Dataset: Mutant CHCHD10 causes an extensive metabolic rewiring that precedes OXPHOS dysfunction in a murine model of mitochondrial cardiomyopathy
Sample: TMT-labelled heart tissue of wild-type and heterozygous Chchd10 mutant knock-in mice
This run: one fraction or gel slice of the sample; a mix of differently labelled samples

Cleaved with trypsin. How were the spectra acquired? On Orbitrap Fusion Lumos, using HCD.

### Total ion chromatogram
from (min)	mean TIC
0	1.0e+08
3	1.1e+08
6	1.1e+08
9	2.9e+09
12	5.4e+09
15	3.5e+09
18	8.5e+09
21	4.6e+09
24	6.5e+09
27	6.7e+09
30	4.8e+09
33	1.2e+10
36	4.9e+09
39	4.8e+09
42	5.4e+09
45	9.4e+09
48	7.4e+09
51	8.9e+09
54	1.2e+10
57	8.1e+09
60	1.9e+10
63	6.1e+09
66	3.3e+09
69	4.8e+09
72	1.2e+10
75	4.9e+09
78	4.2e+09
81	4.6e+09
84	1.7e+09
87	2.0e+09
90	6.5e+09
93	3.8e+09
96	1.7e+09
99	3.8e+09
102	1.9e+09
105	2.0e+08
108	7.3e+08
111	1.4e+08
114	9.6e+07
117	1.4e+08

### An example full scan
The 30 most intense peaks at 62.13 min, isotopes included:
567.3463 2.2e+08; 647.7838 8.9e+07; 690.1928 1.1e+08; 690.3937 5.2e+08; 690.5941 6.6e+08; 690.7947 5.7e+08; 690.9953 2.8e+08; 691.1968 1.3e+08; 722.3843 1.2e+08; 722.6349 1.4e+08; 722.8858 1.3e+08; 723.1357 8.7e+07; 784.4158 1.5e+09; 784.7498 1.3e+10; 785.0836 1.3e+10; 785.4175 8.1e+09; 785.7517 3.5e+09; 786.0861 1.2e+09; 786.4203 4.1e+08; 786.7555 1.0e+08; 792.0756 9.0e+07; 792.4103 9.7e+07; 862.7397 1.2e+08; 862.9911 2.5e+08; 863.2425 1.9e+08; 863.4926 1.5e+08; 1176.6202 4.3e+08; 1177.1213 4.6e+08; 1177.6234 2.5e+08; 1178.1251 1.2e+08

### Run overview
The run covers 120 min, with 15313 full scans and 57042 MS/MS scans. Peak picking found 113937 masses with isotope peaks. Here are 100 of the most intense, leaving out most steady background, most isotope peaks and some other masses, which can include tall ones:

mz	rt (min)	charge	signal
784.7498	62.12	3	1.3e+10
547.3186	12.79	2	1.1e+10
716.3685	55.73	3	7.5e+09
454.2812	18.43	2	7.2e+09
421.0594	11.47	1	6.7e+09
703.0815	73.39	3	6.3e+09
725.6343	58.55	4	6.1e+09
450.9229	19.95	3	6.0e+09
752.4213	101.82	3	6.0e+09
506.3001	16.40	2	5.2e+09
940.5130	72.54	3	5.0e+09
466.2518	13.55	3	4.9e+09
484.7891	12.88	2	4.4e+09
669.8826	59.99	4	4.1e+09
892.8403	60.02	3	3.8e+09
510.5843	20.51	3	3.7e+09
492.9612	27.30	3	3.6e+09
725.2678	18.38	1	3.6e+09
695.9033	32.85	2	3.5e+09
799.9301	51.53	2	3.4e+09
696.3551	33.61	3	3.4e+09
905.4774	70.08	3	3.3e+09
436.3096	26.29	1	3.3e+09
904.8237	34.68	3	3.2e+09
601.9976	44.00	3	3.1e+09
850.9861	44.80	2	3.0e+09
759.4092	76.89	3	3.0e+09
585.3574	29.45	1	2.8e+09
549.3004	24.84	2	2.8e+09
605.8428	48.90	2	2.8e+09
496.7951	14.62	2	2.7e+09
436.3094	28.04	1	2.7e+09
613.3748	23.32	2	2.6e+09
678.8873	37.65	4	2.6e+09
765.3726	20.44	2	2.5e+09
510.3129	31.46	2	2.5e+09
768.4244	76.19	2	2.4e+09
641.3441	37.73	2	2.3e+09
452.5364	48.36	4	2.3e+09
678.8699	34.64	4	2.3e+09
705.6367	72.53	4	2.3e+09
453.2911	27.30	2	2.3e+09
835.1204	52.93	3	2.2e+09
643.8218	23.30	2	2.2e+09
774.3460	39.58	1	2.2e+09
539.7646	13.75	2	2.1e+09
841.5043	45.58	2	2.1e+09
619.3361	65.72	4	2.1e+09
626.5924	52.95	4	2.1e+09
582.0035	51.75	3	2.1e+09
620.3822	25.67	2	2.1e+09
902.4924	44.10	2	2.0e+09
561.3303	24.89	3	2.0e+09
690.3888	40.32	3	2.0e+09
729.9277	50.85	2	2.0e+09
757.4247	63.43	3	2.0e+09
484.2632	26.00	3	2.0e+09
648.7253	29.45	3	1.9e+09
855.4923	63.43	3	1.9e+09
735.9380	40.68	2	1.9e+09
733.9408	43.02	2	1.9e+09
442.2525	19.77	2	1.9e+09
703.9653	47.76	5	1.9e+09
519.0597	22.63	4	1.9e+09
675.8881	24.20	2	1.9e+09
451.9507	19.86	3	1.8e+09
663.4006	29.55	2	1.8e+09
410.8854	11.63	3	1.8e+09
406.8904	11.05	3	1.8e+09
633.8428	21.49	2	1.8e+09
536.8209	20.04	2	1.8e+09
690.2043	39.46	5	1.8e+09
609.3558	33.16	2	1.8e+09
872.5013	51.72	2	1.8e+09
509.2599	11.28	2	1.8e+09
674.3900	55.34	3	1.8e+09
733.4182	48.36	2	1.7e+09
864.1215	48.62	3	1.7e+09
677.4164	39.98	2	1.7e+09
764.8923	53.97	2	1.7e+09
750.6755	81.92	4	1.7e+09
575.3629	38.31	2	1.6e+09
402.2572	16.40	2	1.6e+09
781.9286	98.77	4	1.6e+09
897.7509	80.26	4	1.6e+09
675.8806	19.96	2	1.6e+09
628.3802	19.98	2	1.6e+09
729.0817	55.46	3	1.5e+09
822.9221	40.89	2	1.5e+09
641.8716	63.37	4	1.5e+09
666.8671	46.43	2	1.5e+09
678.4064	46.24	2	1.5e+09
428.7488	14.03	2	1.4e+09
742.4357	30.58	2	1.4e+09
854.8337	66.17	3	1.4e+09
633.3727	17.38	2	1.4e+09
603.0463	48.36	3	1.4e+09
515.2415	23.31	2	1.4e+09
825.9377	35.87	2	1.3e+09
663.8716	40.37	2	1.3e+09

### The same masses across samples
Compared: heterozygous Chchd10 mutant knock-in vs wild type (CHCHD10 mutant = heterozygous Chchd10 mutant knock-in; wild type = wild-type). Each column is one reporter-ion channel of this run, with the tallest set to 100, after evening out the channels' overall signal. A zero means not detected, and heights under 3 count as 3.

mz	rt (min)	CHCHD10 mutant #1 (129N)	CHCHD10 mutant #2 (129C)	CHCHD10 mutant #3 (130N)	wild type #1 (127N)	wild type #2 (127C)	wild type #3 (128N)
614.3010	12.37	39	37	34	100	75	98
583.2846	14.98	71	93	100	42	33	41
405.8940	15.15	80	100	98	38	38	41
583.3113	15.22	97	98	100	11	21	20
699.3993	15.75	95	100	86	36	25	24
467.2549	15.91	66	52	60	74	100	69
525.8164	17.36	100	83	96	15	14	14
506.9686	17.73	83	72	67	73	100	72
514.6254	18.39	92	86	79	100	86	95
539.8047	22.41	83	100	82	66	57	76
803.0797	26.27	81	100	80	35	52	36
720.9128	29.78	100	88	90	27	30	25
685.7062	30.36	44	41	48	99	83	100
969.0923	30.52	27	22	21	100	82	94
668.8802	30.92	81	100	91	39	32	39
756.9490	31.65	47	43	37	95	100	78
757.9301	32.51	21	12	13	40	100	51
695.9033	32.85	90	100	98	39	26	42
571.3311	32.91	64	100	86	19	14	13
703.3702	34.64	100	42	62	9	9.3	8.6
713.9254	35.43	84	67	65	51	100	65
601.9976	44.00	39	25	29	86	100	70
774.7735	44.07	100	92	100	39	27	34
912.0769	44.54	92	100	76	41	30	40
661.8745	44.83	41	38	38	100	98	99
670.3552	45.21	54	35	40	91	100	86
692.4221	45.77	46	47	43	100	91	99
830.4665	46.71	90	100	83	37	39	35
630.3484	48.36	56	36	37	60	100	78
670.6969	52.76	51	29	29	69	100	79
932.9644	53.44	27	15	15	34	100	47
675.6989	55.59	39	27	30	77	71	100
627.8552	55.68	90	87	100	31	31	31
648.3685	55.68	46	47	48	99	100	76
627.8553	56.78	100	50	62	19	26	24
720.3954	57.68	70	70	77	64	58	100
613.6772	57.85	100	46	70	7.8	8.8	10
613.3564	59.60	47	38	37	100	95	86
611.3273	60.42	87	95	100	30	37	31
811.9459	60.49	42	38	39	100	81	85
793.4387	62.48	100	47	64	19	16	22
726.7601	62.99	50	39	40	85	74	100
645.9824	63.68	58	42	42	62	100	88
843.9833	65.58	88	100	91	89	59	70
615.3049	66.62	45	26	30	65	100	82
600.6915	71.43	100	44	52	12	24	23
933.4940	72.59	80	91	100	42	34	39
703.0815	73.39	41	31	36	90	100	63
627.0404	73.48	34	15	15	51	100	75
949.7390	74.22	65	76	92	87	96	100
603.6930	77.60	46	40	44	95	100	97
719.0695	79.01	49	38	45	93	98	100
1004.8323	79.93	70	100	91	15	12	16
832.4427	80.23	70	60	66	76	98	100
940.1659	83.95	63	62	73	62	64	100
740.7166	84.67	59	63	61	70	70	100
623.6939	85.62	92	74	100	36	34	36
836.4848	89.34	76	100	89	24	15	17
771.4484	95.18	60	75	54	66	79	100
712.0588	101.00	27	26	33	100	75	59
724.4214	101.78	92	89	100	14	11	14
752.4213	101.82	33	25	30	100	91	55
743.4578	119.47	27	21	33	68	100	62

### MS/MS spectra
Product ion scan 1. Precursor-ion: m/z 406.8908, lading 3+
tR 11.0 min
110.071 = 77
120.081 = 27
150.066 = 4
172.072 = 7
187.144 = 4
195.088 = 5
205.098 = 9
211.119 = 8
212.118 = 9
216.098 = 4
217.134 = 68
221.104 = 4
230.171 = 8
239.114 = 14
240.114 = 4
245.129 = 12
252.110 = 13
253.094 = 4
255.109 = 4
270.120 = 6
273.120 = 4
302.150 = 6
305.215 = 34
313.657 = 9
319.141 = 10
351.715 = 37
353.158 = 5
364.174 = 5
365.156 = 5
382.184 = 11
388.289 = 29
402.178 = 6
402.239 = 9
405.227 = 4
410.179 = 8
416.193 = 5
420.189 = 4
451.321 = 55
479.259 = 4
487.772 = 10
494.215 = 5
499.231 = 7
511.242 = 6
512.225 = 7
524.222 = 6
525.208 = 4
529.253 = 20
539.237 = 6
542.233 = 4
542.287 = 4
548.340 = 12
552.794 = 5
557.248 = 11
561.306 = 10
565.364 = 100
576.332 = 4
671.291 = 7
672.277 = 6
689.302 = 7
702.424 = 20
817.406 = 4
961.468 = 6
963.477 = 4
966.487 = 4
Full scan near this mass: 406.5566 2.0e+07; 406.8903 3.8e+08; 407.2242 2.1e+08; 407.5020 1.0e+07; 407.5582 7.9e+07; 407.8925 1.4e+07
Peptide: PFGNTHNK[+304.2071] [confident, 99%]
Source protein: Creatine kinase M-type (Ckm, P07310)
Peak annotations:
mz,ion
451.321,y1
565.364,y2
702.424,y3
351.715,y3++
402.239,y4++
487.772,y6++
561.306,y7++
245.129,b2
302.150,b3
416.193,b4
548.340,y2-NH3
479.259,y6-NH3++
552.794,y7-NH3++
499.231,b5-H2O
319.141,b6-NH3++
217.134,a2
172.072,internal GN
205.098,internal FG
211.119,internal TH-CO
216.098,internal NT
221.104,internal TH-H2O
239.114,internal TH
252.110,internal HN
255.109,internal GNT-H2O
273.120,internal GNT
353.158,internal NTH
410.179,internal GNTH
420.189,internal FGNT
110.071,H immonium
120.081,F immonium
305.215,intact tag

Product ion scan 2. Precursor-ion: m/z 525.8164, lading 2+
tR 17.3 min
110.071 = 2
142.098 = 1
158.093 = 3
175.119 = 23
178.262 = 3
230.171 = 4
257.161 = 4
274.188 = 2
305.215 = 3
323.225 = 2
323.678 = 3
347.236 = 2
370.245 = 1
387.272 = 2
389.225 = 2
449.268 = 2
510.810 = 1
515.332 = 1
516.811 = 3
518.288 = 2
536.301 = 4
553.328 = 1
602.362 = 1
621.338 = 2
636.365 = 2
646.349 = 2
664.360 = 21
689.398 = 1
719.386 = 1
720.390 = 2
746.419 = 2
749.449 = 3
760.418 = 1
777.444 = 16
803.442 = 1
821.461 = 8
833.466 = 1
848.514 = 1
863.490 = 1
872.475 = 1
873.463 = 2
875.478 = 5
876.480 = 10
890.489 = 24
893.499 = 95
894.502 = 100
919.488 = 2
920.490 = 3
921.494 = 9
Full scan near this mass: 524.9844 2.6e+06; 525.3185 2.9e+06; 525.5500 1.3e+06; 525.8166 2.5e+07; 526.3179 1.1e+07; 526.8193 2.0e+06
Peptide: [+304.2071]-GSSQLVR [confident, 99%]
Source protein: Delta-1-pyrroline-5-carboxylate synthase (Aldh18a1, Q9Z110)
Peak annotations:
mz,ion
175.119,y1
274.188,y2
387.272,y3
515.332,y4
602.362,y5
689.398,y6
449.268,b2
536.301,b3
664.360,b4
777.444,b5
158.093,y1-NH3
257.161,y2-NH3
370.245,y3-NH3
518.288,b3-H2O
646.349,b4-H2O
760.418,b5-NH3
636.365,a4
749.449,a5
516.811,precursor-H2O++
305.215,intact tag

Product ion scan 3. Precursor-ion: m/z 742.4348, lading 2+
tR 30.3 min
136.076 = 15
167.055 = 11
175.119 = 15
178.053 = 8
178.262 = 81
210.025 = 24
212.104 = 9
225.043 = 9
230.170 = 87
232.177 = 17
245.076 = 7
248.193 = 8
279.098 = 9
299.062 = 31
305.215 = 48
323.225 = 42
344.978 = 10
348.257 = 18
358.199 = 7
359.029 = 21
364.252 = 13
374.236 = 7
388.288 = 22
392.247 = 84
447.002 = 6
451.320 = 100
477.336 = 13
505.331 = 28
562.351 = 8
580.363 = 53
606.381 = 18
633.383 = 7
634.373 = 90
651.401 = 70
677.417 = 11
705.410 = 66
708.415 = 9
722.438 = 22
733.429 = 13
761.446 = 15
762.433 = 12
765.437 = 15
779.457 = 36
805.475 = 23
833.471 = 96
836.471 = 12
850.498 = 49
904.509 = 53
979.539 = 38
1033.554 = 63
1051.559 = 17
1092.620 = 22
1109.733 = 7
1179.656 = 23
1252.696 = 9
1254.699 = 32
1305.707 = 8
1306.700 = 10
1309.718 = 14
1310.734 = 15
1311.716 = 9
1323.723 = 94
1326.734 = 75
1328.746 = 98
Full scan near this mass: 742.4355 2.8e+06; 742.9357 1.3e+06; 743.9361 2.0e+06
Peptide: [+304.2071]-SLEAQAEK[+304.2071] [confident, 99%]
Source protein: Tropomyosin alpha-1 chain (Tpm1, P58771) (or a close relative)
Peak annotations:
mz,ion
451.320,y1
580.363,y2
651.401,y3
779.457,y4
850.498,y5
979.539,y6
1092.620,y7
392.247,b1
505.331,b2
634.373,b3
705.410,b4
833.471,b5
904.509,b6
1033.554,b7
562.351,y2-H2O
633.383,y3-H2O
761.446,y4-H2O
762.433,y4-NH3
364.252,a1
477.336,a2
606.381,a3
677.417,a4
805.475,a5
733.429,precursor-H2O++
305.215,intact tag

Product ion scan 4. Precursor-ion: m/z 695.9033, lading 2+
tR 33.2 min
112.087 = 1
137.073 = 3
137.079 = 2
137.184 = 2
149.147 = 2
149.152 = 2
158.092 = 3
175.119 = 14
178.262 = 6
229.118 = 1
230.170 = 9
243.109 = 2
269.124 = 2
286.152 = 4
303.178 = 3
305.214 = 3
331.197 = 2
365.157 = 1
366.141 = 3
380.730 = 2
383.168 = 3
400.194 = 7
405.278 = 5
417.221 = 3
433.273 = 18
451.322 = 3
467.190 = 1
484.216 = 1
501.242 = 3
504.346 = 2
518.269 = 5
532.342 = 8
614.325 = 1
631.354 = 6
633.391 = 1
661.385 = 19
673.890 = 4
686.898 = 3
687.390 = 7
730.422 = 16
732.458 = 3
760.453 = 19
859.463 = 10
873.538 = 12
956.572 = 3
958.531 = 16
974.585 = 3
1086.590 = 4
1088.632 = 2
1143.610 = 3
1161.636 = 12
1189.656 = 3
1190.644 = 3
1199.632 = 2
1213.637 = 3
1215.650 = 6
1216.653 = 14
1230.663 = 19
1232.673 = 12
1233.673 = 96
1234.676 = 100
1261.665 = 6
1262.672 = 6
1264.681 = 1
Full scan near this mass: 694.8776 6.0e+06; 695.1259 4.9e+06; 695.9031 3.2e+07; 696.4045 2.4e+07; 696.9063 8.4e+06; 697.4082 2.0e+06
Peptide: [+304.2071]-QVEVLTNQR [confident, 99%]
Source protein: Desmin (Des, P31001)
Peak annotations:
mz,ion
175.119,y1
303.178,y2
417.221,y3
518.269,y4
631.354,y5
730.422,y6
859.463,y7
958.531,y8
433.273,b1
532.342,b2
661.385,b3
760.453,b4
873.538,b5
974.585,b6
1088.632,b7
158.092,y1-NH3
286.152,y2-NH3
400.194,y3-NH3
501.242,y4-NH3
614.325,y5-NH3
956.572,b6-H2O
405.278,a1
504.346,a2
633.391,a3
732.458,a4
686.898,precursor-H2O++
687.390,precursor-NH3++
112.087,R-NH3 immonium
305.214,intact tag

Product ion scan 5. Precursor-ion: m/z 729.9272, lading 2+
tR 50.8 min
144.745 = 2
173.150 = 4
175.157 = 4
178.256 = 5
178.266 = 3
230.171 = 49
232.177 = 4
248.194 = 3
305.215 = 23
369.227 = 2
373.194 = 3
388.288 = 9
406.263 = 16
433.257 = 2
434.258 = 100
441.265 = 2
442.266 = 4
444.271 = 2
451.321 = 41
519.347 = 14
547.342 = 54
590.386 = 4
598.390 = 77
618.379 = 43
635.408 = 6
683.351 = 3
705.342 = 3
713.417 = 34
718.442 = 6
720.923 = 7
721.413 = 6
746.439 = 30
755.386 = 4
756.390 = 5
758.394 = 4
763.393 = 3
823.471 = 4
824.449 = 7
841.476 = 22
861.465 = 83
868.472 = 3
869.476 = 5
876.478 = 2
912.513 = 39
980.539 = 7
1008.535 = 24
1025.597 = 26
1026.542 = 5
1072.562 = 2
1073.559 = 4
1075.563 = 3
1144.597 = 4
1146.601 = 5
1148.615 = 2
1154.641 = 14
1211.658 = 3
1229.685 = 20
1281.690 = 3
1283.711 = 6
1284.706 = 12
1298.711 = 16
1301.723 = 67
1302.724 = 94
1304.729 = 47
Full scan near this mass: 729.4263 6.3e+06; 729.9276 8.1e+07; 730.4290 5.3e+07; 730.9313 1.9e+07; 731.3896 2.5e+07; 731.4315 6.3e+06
Peptide: [+304.2071]-EIAQDFK[+304.2071] [confident, 99%]
Source protein: Histone H3.3 (H3-3a, P84244) (or a close relative)
Peak annotations:
mz,ion
451.321,y1
598.390,y2
713.417,y3
841.476,y4
912.513,y5
1025.597,y6
434.258,b1
547.342,b2
618.379,b3
746.439,b4
861.465,b5
1008.535,b6
823.471,y4-H2O
824.449,y4-NH3
406.263,a1
519.347,a2
590.386,a3
718.442,a4
980.539,a6
720.923,precursor-H2O++
721.413,precursor-NH3++
305.215,intact tag

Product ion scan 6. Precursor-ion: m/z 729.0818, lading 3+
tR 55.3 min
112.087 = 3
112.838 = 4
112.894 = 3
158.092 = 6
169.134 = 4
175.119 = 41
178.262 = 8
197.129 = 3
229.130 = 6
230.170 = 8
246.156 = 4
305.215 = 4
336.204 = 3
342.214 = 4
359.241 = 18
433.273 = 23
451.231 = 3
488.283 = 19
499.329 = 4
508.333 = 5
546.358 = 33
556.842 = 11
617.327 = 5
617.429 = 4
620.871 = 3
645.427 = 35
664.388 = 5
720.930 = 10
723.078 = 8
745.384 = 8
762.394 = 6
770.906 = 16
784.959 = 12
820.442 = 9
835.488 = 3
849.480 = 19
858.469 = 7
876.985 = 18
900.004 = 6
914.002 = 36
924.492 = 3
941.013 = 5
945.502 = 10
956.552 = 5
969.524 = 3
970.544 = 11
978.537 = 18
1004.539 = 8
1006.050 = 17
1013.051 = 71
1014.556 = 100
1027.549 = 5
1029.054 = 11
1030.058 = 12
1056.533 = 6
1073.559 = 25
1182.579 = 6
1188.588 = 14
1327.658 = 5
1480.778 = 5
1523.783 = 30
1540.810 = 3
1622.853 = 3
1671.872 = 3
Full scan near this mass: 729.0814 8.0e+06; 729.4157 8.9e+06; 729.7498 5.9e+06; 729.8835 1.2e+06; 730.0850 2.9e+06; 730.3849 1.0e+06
Peptide: [+304.2071]-QLVPVRDQSLQEELAR [confident, 99%]
Source protein: Alpha-actinin-2 (Actn2, Q9JI91)
Peak annotations:
mz,ion
175.119,y1
246.156,y2
359.241,y3
488.283,y4
617.327,y5
745.384,y6
858.469,y7
945.502,y8
1073.559,y9
1188.588,y10
1540.810,y13
770.906,y13++
820.442,y14++
876.985,y15++
433.273,b1
546.358,b2
645.427,b3
499.329,b6++
556.842,b7++
620.871,b8++
664.388,b9++
720.930,b10++
784.959,b11++
849.480,b12++
914.002,b13++
970.544,b14++
158.092,y1-NH3
229.130,y2-NH3
342.214,y3-NH3
1056.533,y9-NH3
1327.658,y11-NH3
1523.783,y13-NH3
762.394,y13-NH3++
1622.853,y14-NH3
617.429,a3
723.078,precursor-H2O+++
169.134,internal VP-CO
197.129,internal VP
112.087,R-NH3 immonium
305.215,intact tag

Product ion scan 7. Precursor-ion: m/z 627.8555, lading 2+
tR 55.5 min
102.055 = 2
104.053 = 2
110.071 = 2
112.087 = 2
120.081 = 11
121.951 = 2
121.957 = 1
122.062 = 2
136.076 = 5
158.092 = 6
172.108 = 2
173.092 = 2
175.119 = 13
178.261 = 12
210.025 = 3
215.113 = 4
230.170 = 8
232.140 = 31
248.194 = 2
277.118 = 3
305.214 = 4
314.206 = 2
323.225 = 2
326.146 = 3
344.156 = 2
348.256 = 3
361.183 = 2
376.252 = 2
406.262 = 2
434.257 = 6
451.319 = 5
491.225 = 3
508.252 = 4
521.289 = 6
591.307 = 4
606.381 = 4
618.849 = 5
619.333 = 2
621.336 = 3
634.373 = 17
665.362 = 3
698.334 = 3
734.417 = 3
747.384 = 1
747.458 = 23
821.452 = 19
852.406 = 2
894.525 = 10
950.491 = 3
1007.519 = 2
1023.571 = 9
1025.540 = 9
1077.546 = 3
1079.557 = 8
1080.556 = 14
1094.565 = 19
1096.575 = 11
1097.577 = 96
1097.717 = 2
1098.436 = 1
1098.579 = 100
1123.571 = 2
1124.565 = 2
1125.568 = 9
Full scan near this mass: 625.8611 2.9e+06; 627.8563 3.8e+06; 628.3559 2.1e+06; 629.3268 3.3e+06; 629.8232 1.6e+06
Peptide: [+304.2071]-ESLLFEGR [confident, 99%]
Source protein: Hexokinase-1 (Hk1, P17710)
Peak annotations:
mz,ion
175.119,y1
232.140,y2
361.183,y3
508.252,y4
621.336,y5
734.417,y6
821.452,y7
434.257,b1
521.289,b2
634.373,b3
747.458,b4
894.525,b5
1023.571,b6
158.092,y1-NH3
215.113,y2-NH3
344.156,y3-NH3
491.225,y4-NH3
406.262,a1
606.381,a3
618.849,precursor-H2O++
314.206,internal SLL
102.055,E immonium
112.087,R-NH3 immonium
120.081,F immonium
305.214,intact tag

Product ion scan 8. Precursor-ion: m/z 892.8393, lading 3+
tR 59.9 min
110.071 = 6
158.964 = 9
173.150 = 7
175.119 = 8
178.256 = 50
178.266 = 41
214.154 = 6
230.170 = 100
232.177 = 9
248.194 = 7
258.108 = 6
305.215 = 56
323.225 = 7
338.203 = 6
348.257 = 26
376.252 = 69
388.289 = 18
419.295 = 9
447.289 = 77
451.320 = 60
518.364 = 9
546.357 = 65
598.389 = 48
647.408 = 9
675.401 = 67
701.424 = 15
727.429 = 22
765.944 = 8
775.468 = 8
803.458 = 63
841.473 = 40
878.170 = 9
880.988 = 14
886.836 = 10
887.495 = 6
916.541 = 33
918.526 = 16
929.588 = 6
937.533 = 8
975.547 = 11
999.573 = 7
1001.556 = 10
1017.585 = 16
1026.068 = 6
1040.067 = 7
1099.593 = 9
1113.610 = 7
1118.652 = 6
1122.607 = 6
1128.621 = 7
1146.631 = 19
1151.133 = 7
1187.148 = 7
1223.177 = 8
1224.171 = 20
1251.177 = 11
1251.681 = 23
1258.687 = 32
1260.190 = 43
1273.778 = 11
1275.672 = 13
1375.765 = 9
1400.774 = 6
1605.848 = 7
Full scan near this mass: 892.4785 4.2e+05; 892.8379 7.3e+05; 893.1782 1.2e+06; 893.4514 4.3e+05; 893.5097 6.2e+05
Peptide: [+304.2071]-AAVEQLTEEQK[+304.2071]NEFK[+304.2071] [confident, 99%]
Source protein: Troponin C, slow skeletal and cardiac muscles (Tnnc1, P19123)
Peak annotations:
mz,ion
451.320,y1
598.389,y2
727.429,y3
841.473,y4
1273.778,y5
701.424,y6++
765.944,y7++
880.988,y9++
937.533,y10++
1001.556,y11++
1151.133,y14++
376.252,b1
447.289,b2
546.357,b3
675.401,b4
803.458,b5
916.541,b6
1017.585,b7
1146.631,b8
1275.672,b9
918.526,b11++
975.547,b12++
1040.067,b13++
1113.610,b14++
999.573,b7-H2O
1128.621,b8-H2O
348.257,a1
419.295,a2
518.364,a3
647.408,a4
775.468,a5
886.836,precursor-H2O+++
258.108,internal EQ
305.215,intact tag

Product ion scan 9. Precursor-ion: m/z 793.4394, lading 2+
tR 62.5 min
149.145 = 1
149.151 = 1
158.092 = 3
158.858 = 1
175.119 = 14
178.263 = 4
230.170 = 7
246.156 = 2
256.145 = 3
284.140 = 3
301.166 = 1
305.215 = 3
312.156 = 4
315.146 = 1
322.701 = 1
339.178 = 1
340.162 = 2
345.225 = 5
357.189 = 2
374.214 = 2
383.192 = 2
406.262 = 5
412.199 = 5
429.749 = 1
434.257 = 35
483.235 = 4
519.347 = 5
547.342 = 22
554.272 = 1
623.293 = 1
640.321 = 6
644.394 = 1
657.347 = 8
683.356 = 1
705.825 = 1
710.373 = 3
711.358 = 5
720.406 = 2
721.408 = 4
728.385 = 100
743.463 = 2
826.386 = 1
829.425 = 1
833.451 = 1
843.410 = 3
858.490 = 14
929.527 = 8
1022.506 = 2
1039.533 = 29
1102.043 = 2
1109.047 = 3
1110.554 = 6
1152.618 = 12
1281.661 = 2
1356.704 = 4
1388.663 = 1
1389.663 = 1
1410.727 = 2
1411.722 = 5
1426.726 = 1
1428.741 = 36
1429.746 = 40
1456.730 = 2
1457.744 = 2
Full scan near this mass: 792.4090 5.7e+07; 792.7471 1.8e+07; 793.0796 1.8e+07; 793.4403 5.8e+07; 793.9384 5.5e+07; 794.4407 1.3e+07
Peptide: [+304.2071]-EIPVDAPWQAR [confident, 99%]
Source protein: Amine oxidase [flavin-containing] A (Maoa, Q64133)
Peak annotations:
mz,ion
175.119,y1
246.156,y2
374.214,y3
657.347,y5
728.385,y6
843.410,y7
1039.533,y9
1152.618,y10
434.257,b1
547.342,b2
644.394,b3
743.463,b4
858.490,b5
929.527,b6
158.092,y1-NH3
357.189,y3-NH3
640.321,y5-NH3
711.358,y6-NH3
826.386,y7-NH3
1022.506,y9-NH3
406.262,a1
519.347,a2
256.145,internal PW-CO
284.140,internal PW
312.156,internal PVD
315.146,internal WQ
383.192,internal PVDA
412.199,internal PWQ
483.235,internal APWQ
305.215,intact tag

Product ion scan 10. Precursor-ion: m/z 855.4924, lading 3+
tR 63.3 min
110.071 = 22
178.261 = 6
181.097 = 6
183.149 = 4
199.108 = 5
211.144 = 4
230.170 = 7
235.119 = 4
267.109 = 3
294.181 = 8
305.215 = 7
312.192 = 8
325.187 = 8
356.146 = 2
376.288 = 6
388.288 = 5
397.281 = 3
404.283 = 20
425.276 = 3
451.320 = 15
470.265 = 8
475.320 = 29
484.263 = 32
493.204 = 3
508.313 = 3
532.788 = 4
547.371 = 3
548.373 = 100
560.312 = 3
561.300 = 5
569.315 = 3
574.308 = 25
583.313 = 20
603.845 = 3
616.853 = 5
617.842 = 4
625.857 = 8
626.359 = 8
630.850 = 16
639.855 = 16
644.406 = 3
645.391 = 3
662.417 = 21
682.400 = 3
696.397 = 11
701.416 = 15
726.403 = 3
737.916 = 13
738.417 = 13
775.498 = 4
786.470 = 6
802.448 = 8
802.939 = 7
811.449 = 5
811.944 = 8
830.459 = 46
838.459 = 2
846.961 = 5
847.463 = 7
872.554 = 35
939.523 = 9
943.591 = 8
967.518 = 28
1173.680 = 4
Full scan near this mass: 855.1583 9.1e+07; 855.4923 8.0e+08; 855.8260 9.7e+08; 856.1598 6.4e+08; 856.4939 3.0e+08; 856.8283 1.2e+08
Peptide: [+304.2071]-VAPEEHPTLLTEAPLNPK[+304.2071] [confident, 99%]
Source protein: Actin, aortic smooth muscle (Acta2, P62737) (or a close relative)
Peak annotations:
mz,ion
451.320,y1
548.373,y2
662.417,y3
775.498,y4
872.554,y5
943.591,y6
1173.680,y8
404.283,b1
475.320,b2
701.416,b4
830.459,b5
967.518,b6
484.263,b6++
532.788,b7++
583.313,b8++
639.855,b9++
696.397,b10++
811.449,b12++
846.961,b13++
644.406,y3-H2O
645.391,y3-NH3
574.308,b8-H2O++
630.850,b9-H2O++
737.916,b11-H2O++
376.288,a1
939.523,a6
181.097,internal PT-H2O
183.149,internal PL-CO
199.108,internal PT
211.144,internal PL
235.119,internal HP
267.109,internal EH
294.181,internal PTL-H2O
312.192,internal PTL
325.187,internal PLN
356.146,internal PEE
425.276,internal PTLL
493.204,internal PEEH
110.071,H immonium
305.215,intact tag
738.417,b11-H2O++ 13C
811.944,b12++ 13C
847.463,b13++ 13C

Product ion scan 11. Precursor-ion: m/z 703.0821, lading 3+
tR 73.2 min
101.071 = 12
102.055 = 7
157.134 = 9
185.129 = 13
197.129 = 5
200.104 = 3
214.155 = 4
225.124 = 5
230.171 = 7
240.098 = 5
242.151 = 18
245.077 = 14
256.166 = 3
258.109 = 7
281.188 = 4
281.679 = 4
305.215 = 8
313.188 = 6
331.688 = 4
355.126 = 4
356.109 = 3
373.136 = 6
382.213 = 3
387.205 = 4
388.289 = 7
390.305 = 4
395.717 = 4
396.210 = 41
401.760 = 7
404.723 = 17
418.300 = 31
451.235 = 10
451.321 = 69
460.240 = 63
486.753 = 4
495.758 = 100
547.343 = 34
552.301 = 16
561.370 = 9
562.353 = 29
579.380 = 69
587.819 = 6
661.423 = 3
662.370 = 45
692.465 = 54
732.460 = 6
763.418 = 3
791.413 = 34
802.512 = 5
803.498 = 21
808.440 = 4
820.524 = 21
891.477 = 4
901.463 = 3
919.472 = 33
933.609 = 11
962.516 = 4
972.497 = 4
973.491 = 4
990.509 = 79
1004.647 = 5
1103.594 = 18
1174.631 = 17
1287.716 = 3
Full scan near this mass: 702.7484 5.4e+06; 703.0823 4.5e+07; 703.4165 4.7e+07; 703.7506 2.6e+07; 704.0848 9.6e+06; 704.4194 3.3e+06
Peptide: [+304.2071]-IEDEQALALQLQK[+304.2071] [confident, 99%]
Source protein: Myosin-6 (Myh6, Q02566)
Peak annotations:
mz,ion
451.321,y1
579.380,y2
692.465,y3
820.524,y4
933.609,y5
1004.647,y6
418.300,b1
547.343,b2
662.370,b3
791.413,b4
919.472,b5
990.509,b6
1103.594,b7
1174.631,b8
1287.716,b9
561.370,y2-H2O
562.353,y2-NH3
281.679,y2-NH3++
802.512,y4-H2O
803.498,y4-NH3
901.463,b5-H2O
972.497,b6-H2O
973.491,b6-NH3
390.305,a1
763.418,a4
891.477,a5
962.516,a6
157.134,internal AL-CO
185.129,internal AL
200.104,internal QA
214.155,internal LQ-CO
240.098,internal EQ-H2O
242.151,internal LQ
245.077,internal ED
256.166,internal ALA
258.109,internal EQ
313.188,internal QAL
355.126,internal DEQ-H2O
373.136,internal DEQ
101.071,Q immonium
102.055,E immonium
305.215,intact tag

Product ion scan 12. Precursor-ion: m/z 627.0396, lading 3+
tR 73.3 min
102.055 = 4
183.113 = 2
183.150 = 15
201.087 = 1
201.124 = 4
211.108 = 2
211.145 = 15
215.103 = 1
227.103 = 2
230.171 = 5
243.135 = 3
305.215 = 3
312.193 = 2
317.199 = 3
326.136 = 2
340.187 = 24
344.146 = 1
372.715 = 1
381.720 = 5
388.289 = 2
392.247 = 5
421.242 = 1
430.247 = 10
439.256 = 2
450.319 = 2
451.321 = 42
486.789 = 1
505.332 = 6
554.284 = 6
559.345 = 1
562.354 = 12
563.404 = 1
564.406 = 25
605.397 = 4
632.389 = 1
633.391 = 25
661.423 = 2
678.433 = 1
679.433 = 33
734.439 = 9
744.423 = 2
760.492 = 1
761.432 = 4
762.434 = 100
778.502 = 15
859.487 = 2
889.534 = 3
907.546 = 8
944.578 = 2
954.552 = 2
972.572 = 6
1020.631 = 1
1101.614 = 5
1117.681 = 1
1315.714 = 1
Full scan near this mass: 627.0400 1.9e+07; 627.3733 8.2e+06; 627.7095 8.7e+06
Peptide: [+304.2071]-SLGAEPLEVDLK[+304.2071] [confident, 99%]
Source protein: NAD(P) transhydrogenase, mitochondrial (Nnt, Q61941)
Peak annotations:
mz,ion
451.321,y1
564.406,y2
679.433,y3
778.502,y4
907.546,y5
1020.631,y6
1117.681,y7
559.345,y7++
392.247,b1
505.332,b2
562.354,b3
633.391,b4
762.434,b5
859.487,b6
972.572,b7
1101.614,b8
1315.714,b10
661.423,y3-H2O
760.492,y4-H2O
889.534,y5-H2O
954.552,b7-H2O
605.397,a4
734.439,a5
944.578,a7
183.150,internal PL-CO
201.087,internal AE
211.145,internal PL
215.103,internal VD
227.103,internal EP
243.135,internal LE
326.136,internal EVD-H2O
340.187,internal EPL
344.146,internal EVD
439.256,internal PLEV
554.284,internal PLEVD
102.055,E immonium
305.215,intact tag

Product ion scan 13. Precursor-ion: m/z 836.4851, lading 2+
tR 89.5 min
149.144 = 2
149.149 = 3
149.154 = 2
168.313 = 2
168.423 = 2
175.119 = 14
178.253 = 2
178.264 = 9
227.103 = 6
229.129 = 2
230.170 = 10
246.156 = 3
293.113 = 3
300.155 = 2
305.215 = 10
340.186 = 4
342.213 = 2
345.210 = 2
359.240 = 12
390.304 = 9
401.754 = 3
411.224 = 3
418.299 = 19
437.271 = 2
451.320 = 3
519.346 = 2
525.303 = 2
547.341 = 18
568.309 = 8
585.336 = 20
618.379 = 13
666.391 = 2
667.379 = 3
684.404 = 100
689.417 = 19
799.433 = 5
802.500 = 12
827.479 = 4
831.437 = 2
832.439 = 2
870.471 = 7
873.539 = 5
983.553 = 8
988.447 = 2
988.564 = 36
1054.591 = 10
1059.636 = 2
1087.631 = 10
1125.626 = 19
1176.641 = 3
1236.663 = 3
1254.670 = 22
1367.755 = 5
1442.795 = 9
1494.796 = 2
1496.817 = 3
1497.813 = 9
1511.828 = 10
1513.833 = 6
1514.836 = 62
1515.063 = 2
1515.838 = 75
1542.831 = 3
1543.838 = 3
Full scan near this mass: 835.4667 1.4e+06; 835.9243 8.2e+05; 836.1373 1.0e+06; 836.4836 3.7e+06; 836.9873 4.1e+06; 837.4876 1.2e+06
Peptide: [+304.2071]-LEAALADVPELAR [confident, 99%]
Source protein: 1,4-alpha-glucan-branching enzyme (Gbe1, Q9D6Y9)
Peak annotations:
mz,ion
175.119,y1
246.156,y2
359.240,y3
585.336,y5
684.404,y6
799.433,y7
870.471,y8
983.553,y9
1054.591,y10
1125.626,y11
1254.670,y12
418.299,b1
547.341,b2
618.379,b3
689.417,b4
802.500,b5
873.539,b6
988.564,b7
1087.631,b8
229.129,y2-NH3
342.213,y3-NH3
568.309,y5-NH3
666.391,y6-H2O
667.379,y6-NH3
1236.663,y12-H2O
390.304,a1
519.346,a2
1059.636,a8
827.479,precursor-H2O++
227.103,internal PE
300.155,internal LAD
340.186,internal PEL
411.224,internal PELA
305.215,intact tag

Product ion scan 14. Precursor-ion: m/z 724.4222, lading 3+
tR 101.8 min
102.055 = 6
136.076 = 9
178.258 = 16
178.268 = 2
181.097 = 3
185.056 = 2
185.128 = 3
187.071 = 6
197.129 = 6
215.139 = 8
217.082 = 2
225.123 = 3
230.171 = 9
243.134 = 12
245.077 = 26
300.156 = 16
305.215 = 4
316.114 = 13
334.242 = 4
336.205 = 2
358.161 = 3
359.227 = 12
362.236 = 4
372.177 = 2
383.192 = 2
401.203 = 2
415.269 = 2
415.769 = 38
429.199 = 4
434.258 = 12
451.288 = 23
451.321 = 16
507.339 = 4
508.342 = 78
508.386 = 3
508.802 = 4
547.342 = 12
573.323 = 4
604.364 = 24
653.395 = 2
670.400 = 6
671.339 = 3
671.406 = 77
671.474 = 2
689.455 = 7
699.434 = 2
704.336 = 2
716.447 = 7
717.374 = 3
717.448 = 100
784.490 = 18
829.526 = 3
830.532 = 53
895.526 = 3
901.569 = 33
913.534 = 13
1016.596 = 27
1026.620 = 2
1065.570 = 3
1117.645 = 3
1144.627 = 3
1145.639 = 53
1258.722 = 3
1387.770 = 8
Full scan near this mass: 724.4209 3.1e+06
Peptide: [+304.2071]-EIGLLADEIEIYGK[+304.2071] [confident, 99%]
Source protein: Monofunctional C1-tetrahydrofolate synthase, mitochondrial (Mthfd1l, Q3V3R1)
Peak annotations:
mz,ion
451.321,y1
508.342,y2
671.406,y3
336.205,y3++
784.490,y4
913.534,y5
1026.620,y6
434.258,b1
547.342,b2
604.364,b3
717.448,b4
830.532,b5
901.569,b6
1016.596,b7
1145.639,b8
1258.722,b9
1387.770,b10
653.395,y3-H2O
895.526,y5-H2O
699.434,b4-H2O
689.455,a4
1117.645,a8
185.128,internal LA
187.071,internal AD
215.139,internal EI-CO
217.082,internal DE-CO
225.123,internal EI-H2O
243.134,internal EI
245.077,internal DE
300.156,internal LAD
316.114,internal ADE
358.161,internal DEI
372.177,internal EIE
429.199,internal LADE
102.055,E immonium
136.076,Y immonium
305.215,intact tag

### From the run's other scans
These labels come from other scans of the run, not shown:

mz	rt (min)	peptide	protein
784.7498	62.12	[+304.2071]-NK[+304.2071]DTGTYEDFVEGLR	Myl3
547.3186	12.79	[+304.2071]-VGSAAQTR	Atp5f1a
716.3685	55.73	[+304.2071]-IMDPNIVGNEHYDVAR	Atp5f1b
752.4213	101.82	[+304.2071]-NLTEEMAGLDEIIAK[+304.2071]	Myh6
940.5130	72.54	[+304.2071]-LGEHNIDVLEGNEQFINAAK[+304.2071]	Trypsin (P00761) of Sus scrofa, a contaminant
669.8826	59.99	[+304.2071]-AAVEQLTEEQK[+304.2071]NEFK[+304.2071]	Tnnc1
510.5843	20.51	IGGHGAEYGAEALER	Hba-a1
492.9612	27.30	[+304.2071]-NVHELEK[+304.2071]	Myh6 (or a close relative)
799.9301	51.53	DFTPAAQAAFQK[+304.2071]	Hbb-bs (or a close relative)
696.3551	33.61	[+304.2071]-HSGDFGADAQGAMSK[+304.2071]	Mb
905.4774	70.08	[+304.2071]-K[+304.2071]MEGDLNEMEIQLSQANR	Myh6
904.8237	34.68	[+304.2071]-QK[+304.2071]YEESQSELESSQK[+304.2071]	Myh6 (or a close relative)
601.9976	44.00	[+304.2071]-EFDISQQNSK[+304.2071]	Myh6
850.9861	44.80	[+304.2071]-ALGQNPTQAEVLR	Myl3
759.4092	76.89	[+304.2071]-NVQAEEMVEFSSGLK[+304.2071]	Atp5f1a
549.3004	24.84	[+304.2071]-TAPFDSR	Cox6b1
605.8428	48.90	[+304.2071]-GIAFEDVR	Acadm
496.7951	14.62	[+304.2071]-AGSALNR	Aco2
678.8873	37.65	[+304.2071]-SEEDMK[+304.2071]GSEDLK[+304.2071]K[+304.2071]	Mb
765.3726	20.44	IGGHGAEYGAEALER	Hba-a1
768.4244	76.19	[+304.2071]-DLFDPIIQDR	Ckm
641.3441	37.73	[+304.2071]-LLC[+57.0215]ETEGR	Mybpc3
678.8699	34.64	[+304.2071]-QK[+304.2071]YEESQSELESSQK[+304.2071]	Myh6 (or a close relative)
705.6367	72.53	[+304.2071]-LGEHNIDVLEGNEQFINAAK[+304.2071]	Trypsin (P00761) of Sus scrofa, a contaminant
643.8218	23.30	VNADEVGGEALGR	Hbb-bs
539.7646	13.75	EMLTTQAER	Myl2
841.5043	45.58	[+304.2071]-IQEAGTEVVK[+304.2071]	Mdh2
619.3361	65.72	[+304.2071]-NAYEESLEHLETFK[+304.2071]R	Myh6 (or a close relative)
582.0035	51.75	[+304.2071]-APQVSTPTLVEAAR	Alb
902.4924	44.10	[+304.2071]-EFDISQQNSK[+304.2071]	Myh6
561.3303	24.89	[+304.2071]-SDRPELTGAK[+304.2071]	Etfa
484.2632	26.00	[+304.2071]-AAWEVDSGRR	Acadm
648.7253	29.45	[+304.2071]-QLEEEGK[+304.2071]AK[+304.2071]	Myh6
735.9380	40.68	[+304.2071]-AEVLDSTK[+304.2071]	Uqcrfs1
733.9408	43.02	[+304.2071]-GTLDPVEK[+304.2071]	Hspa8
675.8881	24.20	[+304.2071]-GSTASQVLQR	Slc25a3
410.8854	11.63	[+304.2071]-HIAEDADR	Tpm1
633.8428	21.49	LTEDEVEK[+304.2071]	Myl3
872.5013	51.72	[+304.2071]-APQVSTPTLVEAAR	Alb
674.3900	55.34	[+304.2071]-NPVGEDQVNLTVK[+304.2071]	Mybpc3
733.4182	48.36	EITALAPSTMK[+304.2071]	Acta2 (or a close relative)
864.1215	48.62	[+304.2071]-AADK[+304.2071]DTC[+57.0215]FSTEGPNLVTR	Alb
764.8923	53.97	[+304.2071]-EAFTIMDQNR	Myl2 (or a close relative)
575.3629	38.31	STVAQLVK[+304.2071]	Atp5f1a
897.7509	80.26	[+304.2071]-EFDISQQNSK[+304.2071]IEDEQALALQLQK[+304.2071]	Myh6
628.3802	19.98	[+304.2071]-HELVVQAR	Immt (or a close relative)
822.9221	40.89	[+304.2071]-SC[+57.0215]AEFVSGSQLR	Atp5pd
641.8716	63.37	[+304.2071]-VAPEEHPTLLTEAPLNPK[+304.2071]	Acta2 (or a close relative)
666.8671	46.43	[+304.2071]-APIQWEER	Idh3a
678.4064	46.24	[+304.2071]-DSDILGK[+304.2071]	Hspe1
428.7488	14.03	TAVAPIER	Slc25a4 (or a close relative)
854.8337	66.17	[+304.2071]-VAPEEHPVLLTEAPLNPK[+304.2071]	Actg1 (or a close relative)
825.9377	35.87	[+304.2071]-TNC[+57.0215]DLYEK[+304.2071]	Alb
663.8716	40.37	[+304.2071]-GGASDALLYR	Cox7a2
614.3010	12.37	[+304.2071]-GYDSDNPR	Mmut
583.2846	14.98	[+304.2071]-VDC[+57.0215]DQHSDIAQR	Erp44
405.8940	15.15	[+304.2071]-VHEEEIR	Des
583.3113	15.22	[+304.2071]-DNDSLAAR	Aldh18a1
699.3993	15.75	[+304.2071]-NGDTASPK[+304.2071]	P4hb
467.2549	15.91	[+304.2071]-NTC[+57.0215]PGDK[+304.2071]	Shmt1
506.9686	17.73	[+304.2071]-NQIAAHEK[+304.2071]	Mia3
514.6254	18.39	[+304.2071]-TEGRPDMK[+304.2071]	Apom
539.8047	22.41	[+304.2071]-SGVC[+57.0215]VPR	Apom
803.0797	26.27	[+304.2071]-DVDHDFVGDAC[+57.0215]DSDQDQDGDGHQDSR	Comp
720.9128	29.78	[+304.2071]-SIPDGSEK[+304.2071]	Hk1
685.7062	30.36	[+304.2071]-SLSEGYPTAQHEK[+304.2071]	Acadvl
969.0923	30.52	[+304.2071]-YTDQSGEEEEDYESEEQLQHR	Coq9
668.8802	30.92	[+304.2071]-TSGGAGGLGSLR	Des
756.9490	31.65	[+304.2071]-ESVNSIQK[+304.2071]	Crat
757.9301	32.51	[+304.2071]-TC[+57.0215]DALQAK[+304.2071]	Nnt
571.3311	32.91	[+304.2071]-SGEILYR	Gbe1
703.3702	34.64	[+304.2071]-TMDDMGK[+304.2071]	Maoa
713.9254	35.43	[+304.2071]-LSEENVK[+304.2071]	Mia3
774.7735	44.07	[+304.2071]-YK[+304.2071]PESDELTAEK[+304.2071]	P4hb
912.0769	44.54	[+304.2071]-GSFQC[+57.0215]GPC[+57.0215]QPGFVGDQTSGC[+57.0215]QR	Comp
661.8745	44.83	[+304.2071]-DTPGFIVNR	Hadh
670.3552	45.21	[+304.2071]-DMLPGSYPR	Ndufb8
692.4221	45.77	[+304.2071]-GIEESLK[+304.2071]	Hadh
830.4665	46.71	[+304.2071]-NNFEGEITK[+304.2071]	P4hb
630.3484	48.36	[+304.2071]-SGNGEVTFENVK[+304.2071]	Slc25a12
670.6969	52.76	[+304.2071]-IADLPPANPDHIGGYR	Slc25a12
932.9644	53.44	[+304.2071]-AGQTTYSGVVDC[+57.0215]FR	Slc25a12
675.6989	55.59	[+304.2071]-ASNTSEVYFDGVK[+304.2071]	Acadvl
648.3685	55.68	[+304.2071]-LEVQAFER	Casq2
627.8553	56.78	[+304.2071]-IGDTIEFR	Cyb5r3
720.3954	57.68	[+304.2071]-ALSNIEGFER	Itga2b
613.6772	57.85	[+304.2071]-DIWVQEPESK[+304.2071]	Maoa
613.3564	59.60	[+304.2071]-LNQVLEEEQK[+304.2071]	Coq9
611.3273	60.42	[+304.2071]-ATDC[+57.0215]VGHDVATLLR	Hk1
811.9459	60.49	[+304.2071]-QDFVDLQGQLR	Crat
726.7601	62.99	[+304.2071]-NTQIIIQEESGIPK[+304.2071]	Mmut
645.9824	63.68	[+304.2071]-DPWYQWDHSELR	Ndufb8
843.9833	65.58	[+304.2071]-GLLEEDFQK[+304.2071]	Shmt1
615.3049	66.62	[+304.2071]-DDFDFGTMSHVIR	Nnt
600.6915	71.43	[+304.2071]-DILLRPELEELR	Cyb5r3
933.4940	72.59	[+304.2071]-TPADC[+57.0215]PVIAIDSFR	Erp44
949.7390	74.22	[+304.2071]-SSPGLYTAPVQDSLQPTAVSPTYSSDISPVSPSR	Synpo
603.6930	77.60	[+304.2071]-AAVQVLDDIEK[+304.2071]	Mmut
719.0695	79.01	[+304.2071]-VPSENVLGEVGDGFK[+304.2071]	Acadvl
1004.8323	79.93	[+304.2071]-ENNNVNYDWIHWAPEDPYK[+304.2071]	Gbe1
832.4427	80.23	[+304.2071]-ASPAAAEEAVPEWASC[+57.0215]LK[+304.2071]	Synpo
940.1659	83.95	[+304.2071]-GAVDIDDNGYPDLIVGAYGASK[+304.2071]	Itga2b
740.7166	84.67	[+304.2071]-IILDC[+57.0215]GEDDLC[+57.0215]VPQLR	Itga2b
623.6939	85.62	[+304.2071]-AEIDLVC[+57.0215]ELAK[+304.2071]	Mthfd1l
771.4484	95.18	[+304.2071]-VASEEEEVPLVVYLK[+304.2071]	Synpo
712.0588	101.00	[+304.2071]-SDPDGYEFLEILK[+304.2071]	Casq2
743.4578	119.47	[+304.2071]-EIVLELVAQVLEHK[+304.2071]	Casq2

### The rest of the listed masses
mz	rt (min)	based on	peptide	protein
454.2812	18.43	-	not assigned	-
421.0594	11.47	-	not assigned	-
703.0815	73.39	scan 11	[+304.2071]-IEDEQALALQLQK[+304.2071]	Myh6
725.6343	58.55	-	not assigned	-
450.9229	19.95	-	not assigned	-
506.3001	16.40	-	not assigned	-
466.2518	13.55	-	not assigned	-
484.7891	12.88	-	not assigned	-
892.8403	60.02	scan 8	[+304.2071]-AAVEQLTEEQK[+304.2071]NEFK[+304.2071]	Tnnc1
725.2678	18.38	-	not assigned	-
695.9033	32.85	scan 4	[+304.2071]-QVEVLTNQR	Des
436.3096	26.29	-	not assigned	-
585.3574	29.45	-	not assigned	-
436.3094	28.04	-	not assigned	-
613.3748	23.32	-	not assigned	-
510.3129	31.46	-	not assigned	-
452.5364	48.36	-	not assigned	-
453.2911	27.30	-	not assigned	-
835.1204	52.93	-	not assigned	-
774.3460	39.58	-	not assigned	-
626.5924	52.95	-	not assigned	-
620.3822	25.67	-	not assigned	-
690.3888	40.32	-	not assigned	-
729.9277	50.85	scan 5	[+304.2071]-EIAQDFK[+304.2071]	H3-3a (or a close relative)
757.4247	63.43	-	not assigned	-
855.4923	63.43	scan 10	[+304.2071]-VAPEEHPTLLTEAPLNPK[+304.2071]	Acta2 (or a close relative)
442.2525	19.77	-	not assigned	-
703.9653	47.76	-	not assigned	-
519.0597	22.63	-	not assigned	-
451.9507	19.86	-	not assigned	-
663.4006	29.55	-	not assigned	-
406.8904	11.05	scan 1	PFGNTHNK[+304.2071]	Ckm
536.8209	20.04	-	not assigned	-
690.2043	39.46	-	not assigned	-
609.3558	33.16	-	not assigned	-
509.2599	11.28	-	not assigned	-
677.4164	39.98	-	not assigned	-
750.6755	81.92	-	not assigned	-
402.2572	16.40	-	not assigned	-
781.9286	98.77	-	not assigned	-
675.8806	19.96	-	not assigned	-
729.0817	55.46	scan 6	[+304.2071]-QLVPVRDQSLQEELAR	Actn2
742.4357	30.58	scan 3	[+304.2071]-SLEAQAEK[+304.2071]	Tpm1 (or a close relative)
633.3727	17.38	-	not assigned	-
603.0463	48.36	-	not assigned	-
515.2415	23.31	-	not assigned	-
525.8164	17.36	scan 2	[+304.2071]-GSSQLVR	Aldh18a1
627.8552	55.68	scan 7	[+304.2071]-ESLLFEGR	Hk1
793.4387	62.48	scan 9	[+304.2071]-EIPVDAPWQAR	Maoa
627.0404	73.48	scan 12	[+304.2071]-SLGAEPLEVDLK[+304.2071]	Nnt
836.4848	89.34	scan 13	[+304.2071]-LEAALADVPELAR	Gbe1
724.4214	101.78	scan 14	[+304.2071]-EIGLLADEIEIYGK[+304.2071]	Mthfd1l

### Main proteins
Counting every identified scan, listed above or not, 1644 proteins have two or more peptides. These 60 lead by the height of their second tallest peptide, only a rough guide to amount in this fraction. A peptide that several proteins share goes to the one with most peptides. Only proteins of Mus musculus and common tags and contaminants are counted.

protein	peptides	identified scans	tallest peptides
ATP synthase F(1) complex subunit alpha, mitochondrial (Atp5f1a, Q03265)	39	107	1.1e+10 8.2e+09 3.0e+09
Myosin-6 (Myh6, Q02566)	202	687	6.3e+09 6.0e+09 3.8e+09
ATP synthase F(1) complex catalytic subunit beta, mitochondrial (Atp5f1b, P56480)	26	134	7.5e+09 5.7e+09 6.6e+08
Myosin light chain 3 (Myl3, P09542)	22	70	1.3e+10 4.5e+09 3.0e+09
Myoglobin (Mb, P04247)	12	71	3.4e+09 2.6e+09 1.0e+09
Malate dehydrogenase, mitochondrial (Mdh2, P08249)	17	30	2.9e+09 2.3e+09 4.0e+08
Beta-globin (Hbb-bs, A8DUK4)	19	52	3.4e+09 2.2e+09 1.0e+09
Medium-chain specific acyl-CoA dehydrogenase, mitochondrial (Acadm, P45952)	16	38	2.8e+09 2.0e+09 5.8e+08
Tropomyosin alpha-1 chain (Tpm1, P58771)	53	122	3.3e+09 1.8e+09 1.4e+09
Myosin-binding protein C, cardiac-type (Mybpc3, O70468)	39	101	2.3e+09 1.8e+09 7.0e+08
Creatine kinase M-type (Ckm, P07310)	17	44	2.4e+09 1.8e+09 1.0e+09
Actin, aortic smooth muscle (Acta2, P62737) (or a close relative)	38	119	1.9e+09 1.7e+09 4.4e+08
Albumin (Alb, P07724)	33	74	2.1e+09 1.7e+09 1.3e+09
Myosin regulatory light chain 2, ventricular/cardiac muscle isoform (Myl2, P51667)	25	73	2.1e+09 1.7e+09 6.1e+08
Alpha globin 1 (Hba-a1, Q91VB8)	14	32	3.7e+09 1.2e+09 2.2e+07
Electron transfer flavoprotein subunit alpha, mitochondrial (Etfa, Q99LC5)	11	25	2.0e+09 9.2e+08 2.2e+08
Calsequestrin-2 (Casq2, O09161)	13	21	1.1e+09 8.3e+08 7.0e+07
Desmin (Des, P31001)	44	113	3.5e+09 7.4e+08 4.7e+08
Stress-70 protein, mitochondrial (Hspa9, P38647)	23	57	1.1e+09 7.3e+08 4.7e+08
ATP synthase peripheral stalk subunit d, mitochondrial (Atp5pd, Q9DCX2)	11	27	1.5e+09 6.9e+08 2.1e+08
NADH-ubiquinone oxidoreductase 75 kDa subunit, mitochondrial (Ndufs1, Q91VD9)	25	49	1.0e+09 6.7e+08 2.8e+08
Actin, cytoplasmic 2 (Actg1, P63260) (or a close relative)	8	23	1.4e+09 6.6e+08 3.4e+08
Apolipoprotein A-I (Apoa1, Q00623)	8	16	9.4e+08 5.8e+08 2.1e+08
Pyruvate kinase PKM (Pkm, P52480)	13	32	7.5e+08 5.6e+08 3.2e+08
Vimentin (Vim, P20152)	29	47	5.7e+08 5.4e+08 2.5e+08
Very long-chain specific acyl-CoA dehydrogenase, mitochondrial (Acadvl, P50544)	20	47	1.0e+09 4.9e+08 4.1e+08
Alpha-actinin-2 (Actn2, Q9JI91)	43	95	1.5e+09 4.7e+08 3.9e+08
Glyceraldehyde-3-phosphate dehydrogenase (Gapdh, P16858)	15	25	4.5e+08 4.4e+08 5.1e+07
Trifunctional enzyme subunit alpha, mitochondrial (Hadha, Q8BMS1)	18	31	4.3e+08 4.3e+08 1.0e+08
Isocitrate dehydrogenase [NAD] subunit alpha, mitochondrial (Idh3a, Q9D6R2)	8	16	1.5e+09 4.3e+08 7.3e+07
Myomesin 2 (Myom2, Q14BI5)	37	66	6.0e+08 4.2e+08 2.2e+08
Pyruvate dehydrogenase E1 component subunit alpha, somatic form, mitochondrial (Pdha1, P35486)	16	35	6.4e+08 4.1e+08 3.0e+08
Myosin-7 (Myh7, Q91Z83)	23	51	5.0e+08 3.9e+08 2.7e+08
Electron transfer flavoprotein-ubiquinone oxidoreductase, mitochondrial (Etfdh, Q921G7)	17	31	7.2e+08 3.9e+08 2.8e+08
Heat shock protein beta-1 (Hspb1, P14602)	15	21	7.8e+08 3.9e+08 2.9e+08
Aconitate hydratase, mitochondrial (Aco2, Q99KI0)	29	43	2.7e+09 3.6e+08 2.3e+08
14-3-3 protein epsilon (Ywhae, P62259)	13	22	8.6e+08 3.5e+08 3.4e+07
Caveolae-associated protein 1 (Cavin1, O54724)	5	12	4.3e+08 3.5e+08 1.9e+08
60 kDa heat shock protein, mitochondrial (Hspd1, P63038)	24	54	5.1e+08 3.3e+08 3.0e+08
Isocitrate dehydrogenase [NADP], mitochondrial (Idh2, P54071)	17	33	3.4e+08 3.3e+08 2.5e+08
Cytochrome b-c1 complex subunit 1, mitochondrial (Uqcrc1, Q9CZ13)	15	29	3.4e+08 3.1e+08 6.5e+07
Catalase (Cat, P24270)	13	16	4.8e+08 3.1e+08 5.7e+07
Fructose-bisphosphate aldolase A (Aldoa, P05064)	17	37	9.4e+08 2.9e+08 2.0e+08
Heat shock cognate 71 kDa protein (Hspa8, P63017)	20	46	1.9e+09 2.8e+08 2.0e+08
MICOS complex subunit Mic19 (Chchd3, Q9CRB9)	9	17	4.1e+08 2.8e+08 1.5e+08
Acyl-coenzyme A thioesterase 2, mitochondrial (Acot2, Q9QYR9)	10	14	2.8e+08 2.7e+08 1.4e+08
Annexin A5 (Anxa5, P48036)	8	13	2.7e+08 2.7e+08 2.5e+08
Electron transfer flavoprotein subunit beta (Etfb, Q9DCW4)	7	16	4.8e+08 2.6e+08 4.8e+07
Cytochrome b-c1 complex subunit Rieske, mitochondrial (Uqcrfs1, Q9CR68)	11	17	1.9e+09 2.5e+08 6.7e+07
Troponin I, cardiac muscle (Tnni3, P48787)	16	30	8.3e+08 2.4e+08 1.1e+08
Ubiquinone biosynthesis protein COQ9, mitochondrial (Coq9, Q8K1Z0)	8	18	9.8e+08 2.4e+08 3.0e+07
Delta(3,5)-Delta(2,4)-dienoyl-CoA isomerase, mitochondrial (Ech1, O35459)	7	12	4.3e+08 2.3e+08 7.1e+07
Elongation factor 1-delta (Eef1d, P57776)	6	12	3.3e+08 2.3e+08 2.3e+07
Malate dehydrogenase, cytoplasmic (Mdh1, P14152)	8	11	2.7e+08 2.3e+08 1.6e+08
Troponin T, cardiac muscle (Tnnt2, P50752)	23	39	3.8e+08 2.2e+08 1.3e+08
Myozenin-2 (Myoz2, Q9JJW5)	13	36	3.3e+08 2.2e+08 8.9e+07
Cytochrome b-c1 complex subunit 2, mitochondrial (Uqcrc2, Q9DB77)	11	25	3.4e+08 2.1e+08 1.2e+08
NADH dehydrogenase [ubiquinone] iron-sulfur protein 3, mitochondrial (Ndufs3, Q9DCT2)	5	12	3.2e+08 2.1e+08 2.5e+07
Elongation factor 2 (Eef2, P58252)	14	22	2.2e+08 2.0e+08 1.3e+08
Cysteine and glycine-rich protein 3 (Csrp3, P50462)	8	14	5.0e+08 2.0e+08 6.6e+07

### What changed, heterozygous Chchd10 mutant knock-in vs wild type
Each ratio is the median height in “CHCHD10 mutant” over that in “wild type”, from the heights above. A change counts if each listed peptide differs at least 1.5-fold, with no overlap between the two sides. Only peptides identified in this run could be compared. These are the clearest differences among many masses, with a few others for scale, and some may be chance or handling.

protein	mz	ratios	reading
Amine oxidase [flavin-containing] A (Maoa, Q64133)	793.4387, 703.3702, 613.6772	3.4, 6.9, 8	more in CHCHD10 mutant
1,4-alpha-glucan-branching enzyme (Gbe1, Q9D6Y9)	836.4848, 571.3311, 1004.8323	5.2, 6.1, 6.1	more in CHCHD10 mutant
Delta-1-pyrroline-5-carboxylate synthase (Aldh18a1, Q9Z110)	525.8164, 583.3113	6.9, 4.9	more in CHCHD10 mutant
Monofunctional C1-tetrahydrofolate synthase, mitochondrial (Mthfd1l, Q3V3R1)	724.4214, 623.6939	6.6, 2.6	more in CHCHD10 mutant
Hexokinase-1 (Hk1, P17710)	627.8552, 720.9128, 611.3273	2.9, 3.3, 3.1	more in CHCHD10 mutant
Protein disulfide-isomerase (P4hb, P09103)	699.3993, 774.7735, 830.4665	3.8, 2.9, 2.4	more in CHCHD10 mutant
Desmin (Des, P31001)	695.9033, 405.8940, 668.8802	2.5, 2.6, 2.3	more in CHCHD10 mutant
NADH-cytochrome b5 reductase 3 (Cyb5r3, Q9DCN2)	627.8553, 600.6915	2.6, 2.3	more in CHCHD10 mutant
Endoplasmic reticulum resident protein 44 (Erp44, Q9D1Q6)	933.4940, 583.2846	2.3, 2.3	more in CHCHD10 mutant
Cartilage oligomeric matrix protein (Comp, Q9R0G6)	912.0769, 803.0797	2.3, 2.2	more in CHCHD10 mutant
Apolipoprotein M (Apom, Q9Z1R3)	514.6254, 539.8047	0.91, 1.3	not clearly different
Serine hydroxymethyltransferase, cytosolic (Shmt1, P50431)	843.9833, 467.2549	1.3, 0.81	not clearly different
Transport and Golgi organization protein 1 homolog (Mia3, Q8BI84)	713.9254, 506.9686	1, 0.99	not clearly different
Integrin alpha-IIb (Itga2b, Q9QUM0)	720.3954, 740.7166, 940.1659	1.1, 0.87, 0.98	not clearly different
Synaptopodin (Synpo, Q8CC35)	771.4484, 832.4427, 949.7390	0.76, 0.673, 0.79	not clearly different
NADH dehydrogenase [ubiquinone] 1 beta subcomplex subunit 8, mitochondrial (Ndufb8, Q9D6J5)	645.9824, 670.3552	0.48, 0.44	less in CHCHD10 mutant
Carnitine O-acetyltransferase (Crat, P47934)	811.9459, 756.9490	0.46, 0.45	less in CHCHD10 mutant
Methylmalonyl-CoA mutase, mitochondrial (Mmut, P16332)	603.6930, 726.7601, 614.3010	0.45, 0.47, 0.38	less in CHCHD10 mutant
Very long-chain specific acyl-CoA dehydrogenase, mitochondrial (Acadvl, P50544)	675.6989, 719.0695, 685.7062	0.39, 0.46, 0.44	less in CHCHD10 mutant
Hydroxyacyl-coenzyme A dehydrogenase, mitochondrial (Hadh, Q61425)	692.4221, 661.8745	0.46, 0.38	less in CHCHD10 mutant
Calsequestrin-2 (Casq2, O09161)	712.0588, 648.3685, 743.4578	0.36, 0.47, 0.4	less in CHCHD10 mutant
Electrogenic aspartate/glutamate antiporter SLC25A12, mitochondrial (Slc25a12, Q8BH59)	630.3484, 670.6969, 932.9644	0.47, 0.37, 0.32	less in CHCHD10 mutant
Myosin-6 (Myh6, Q02566)	703.0815, 752.4213, 601.9976	0.4, 0.33, 0.34	less in CHCHD10 mutant
Ubiquinone biosynthesis protein COQ9, mitochondrial (Coq9, Q8K1Z0)	613.3564, 969.0923	0.4, 0.23	less in CHCHD10 mutant
NAD(P) transhydrogenase, mitochondrial (Nnt, Q61941)	627.0404, 615.3049, 757.9301	0.2, 0.37, 0.255	less in CHCHD10 mutant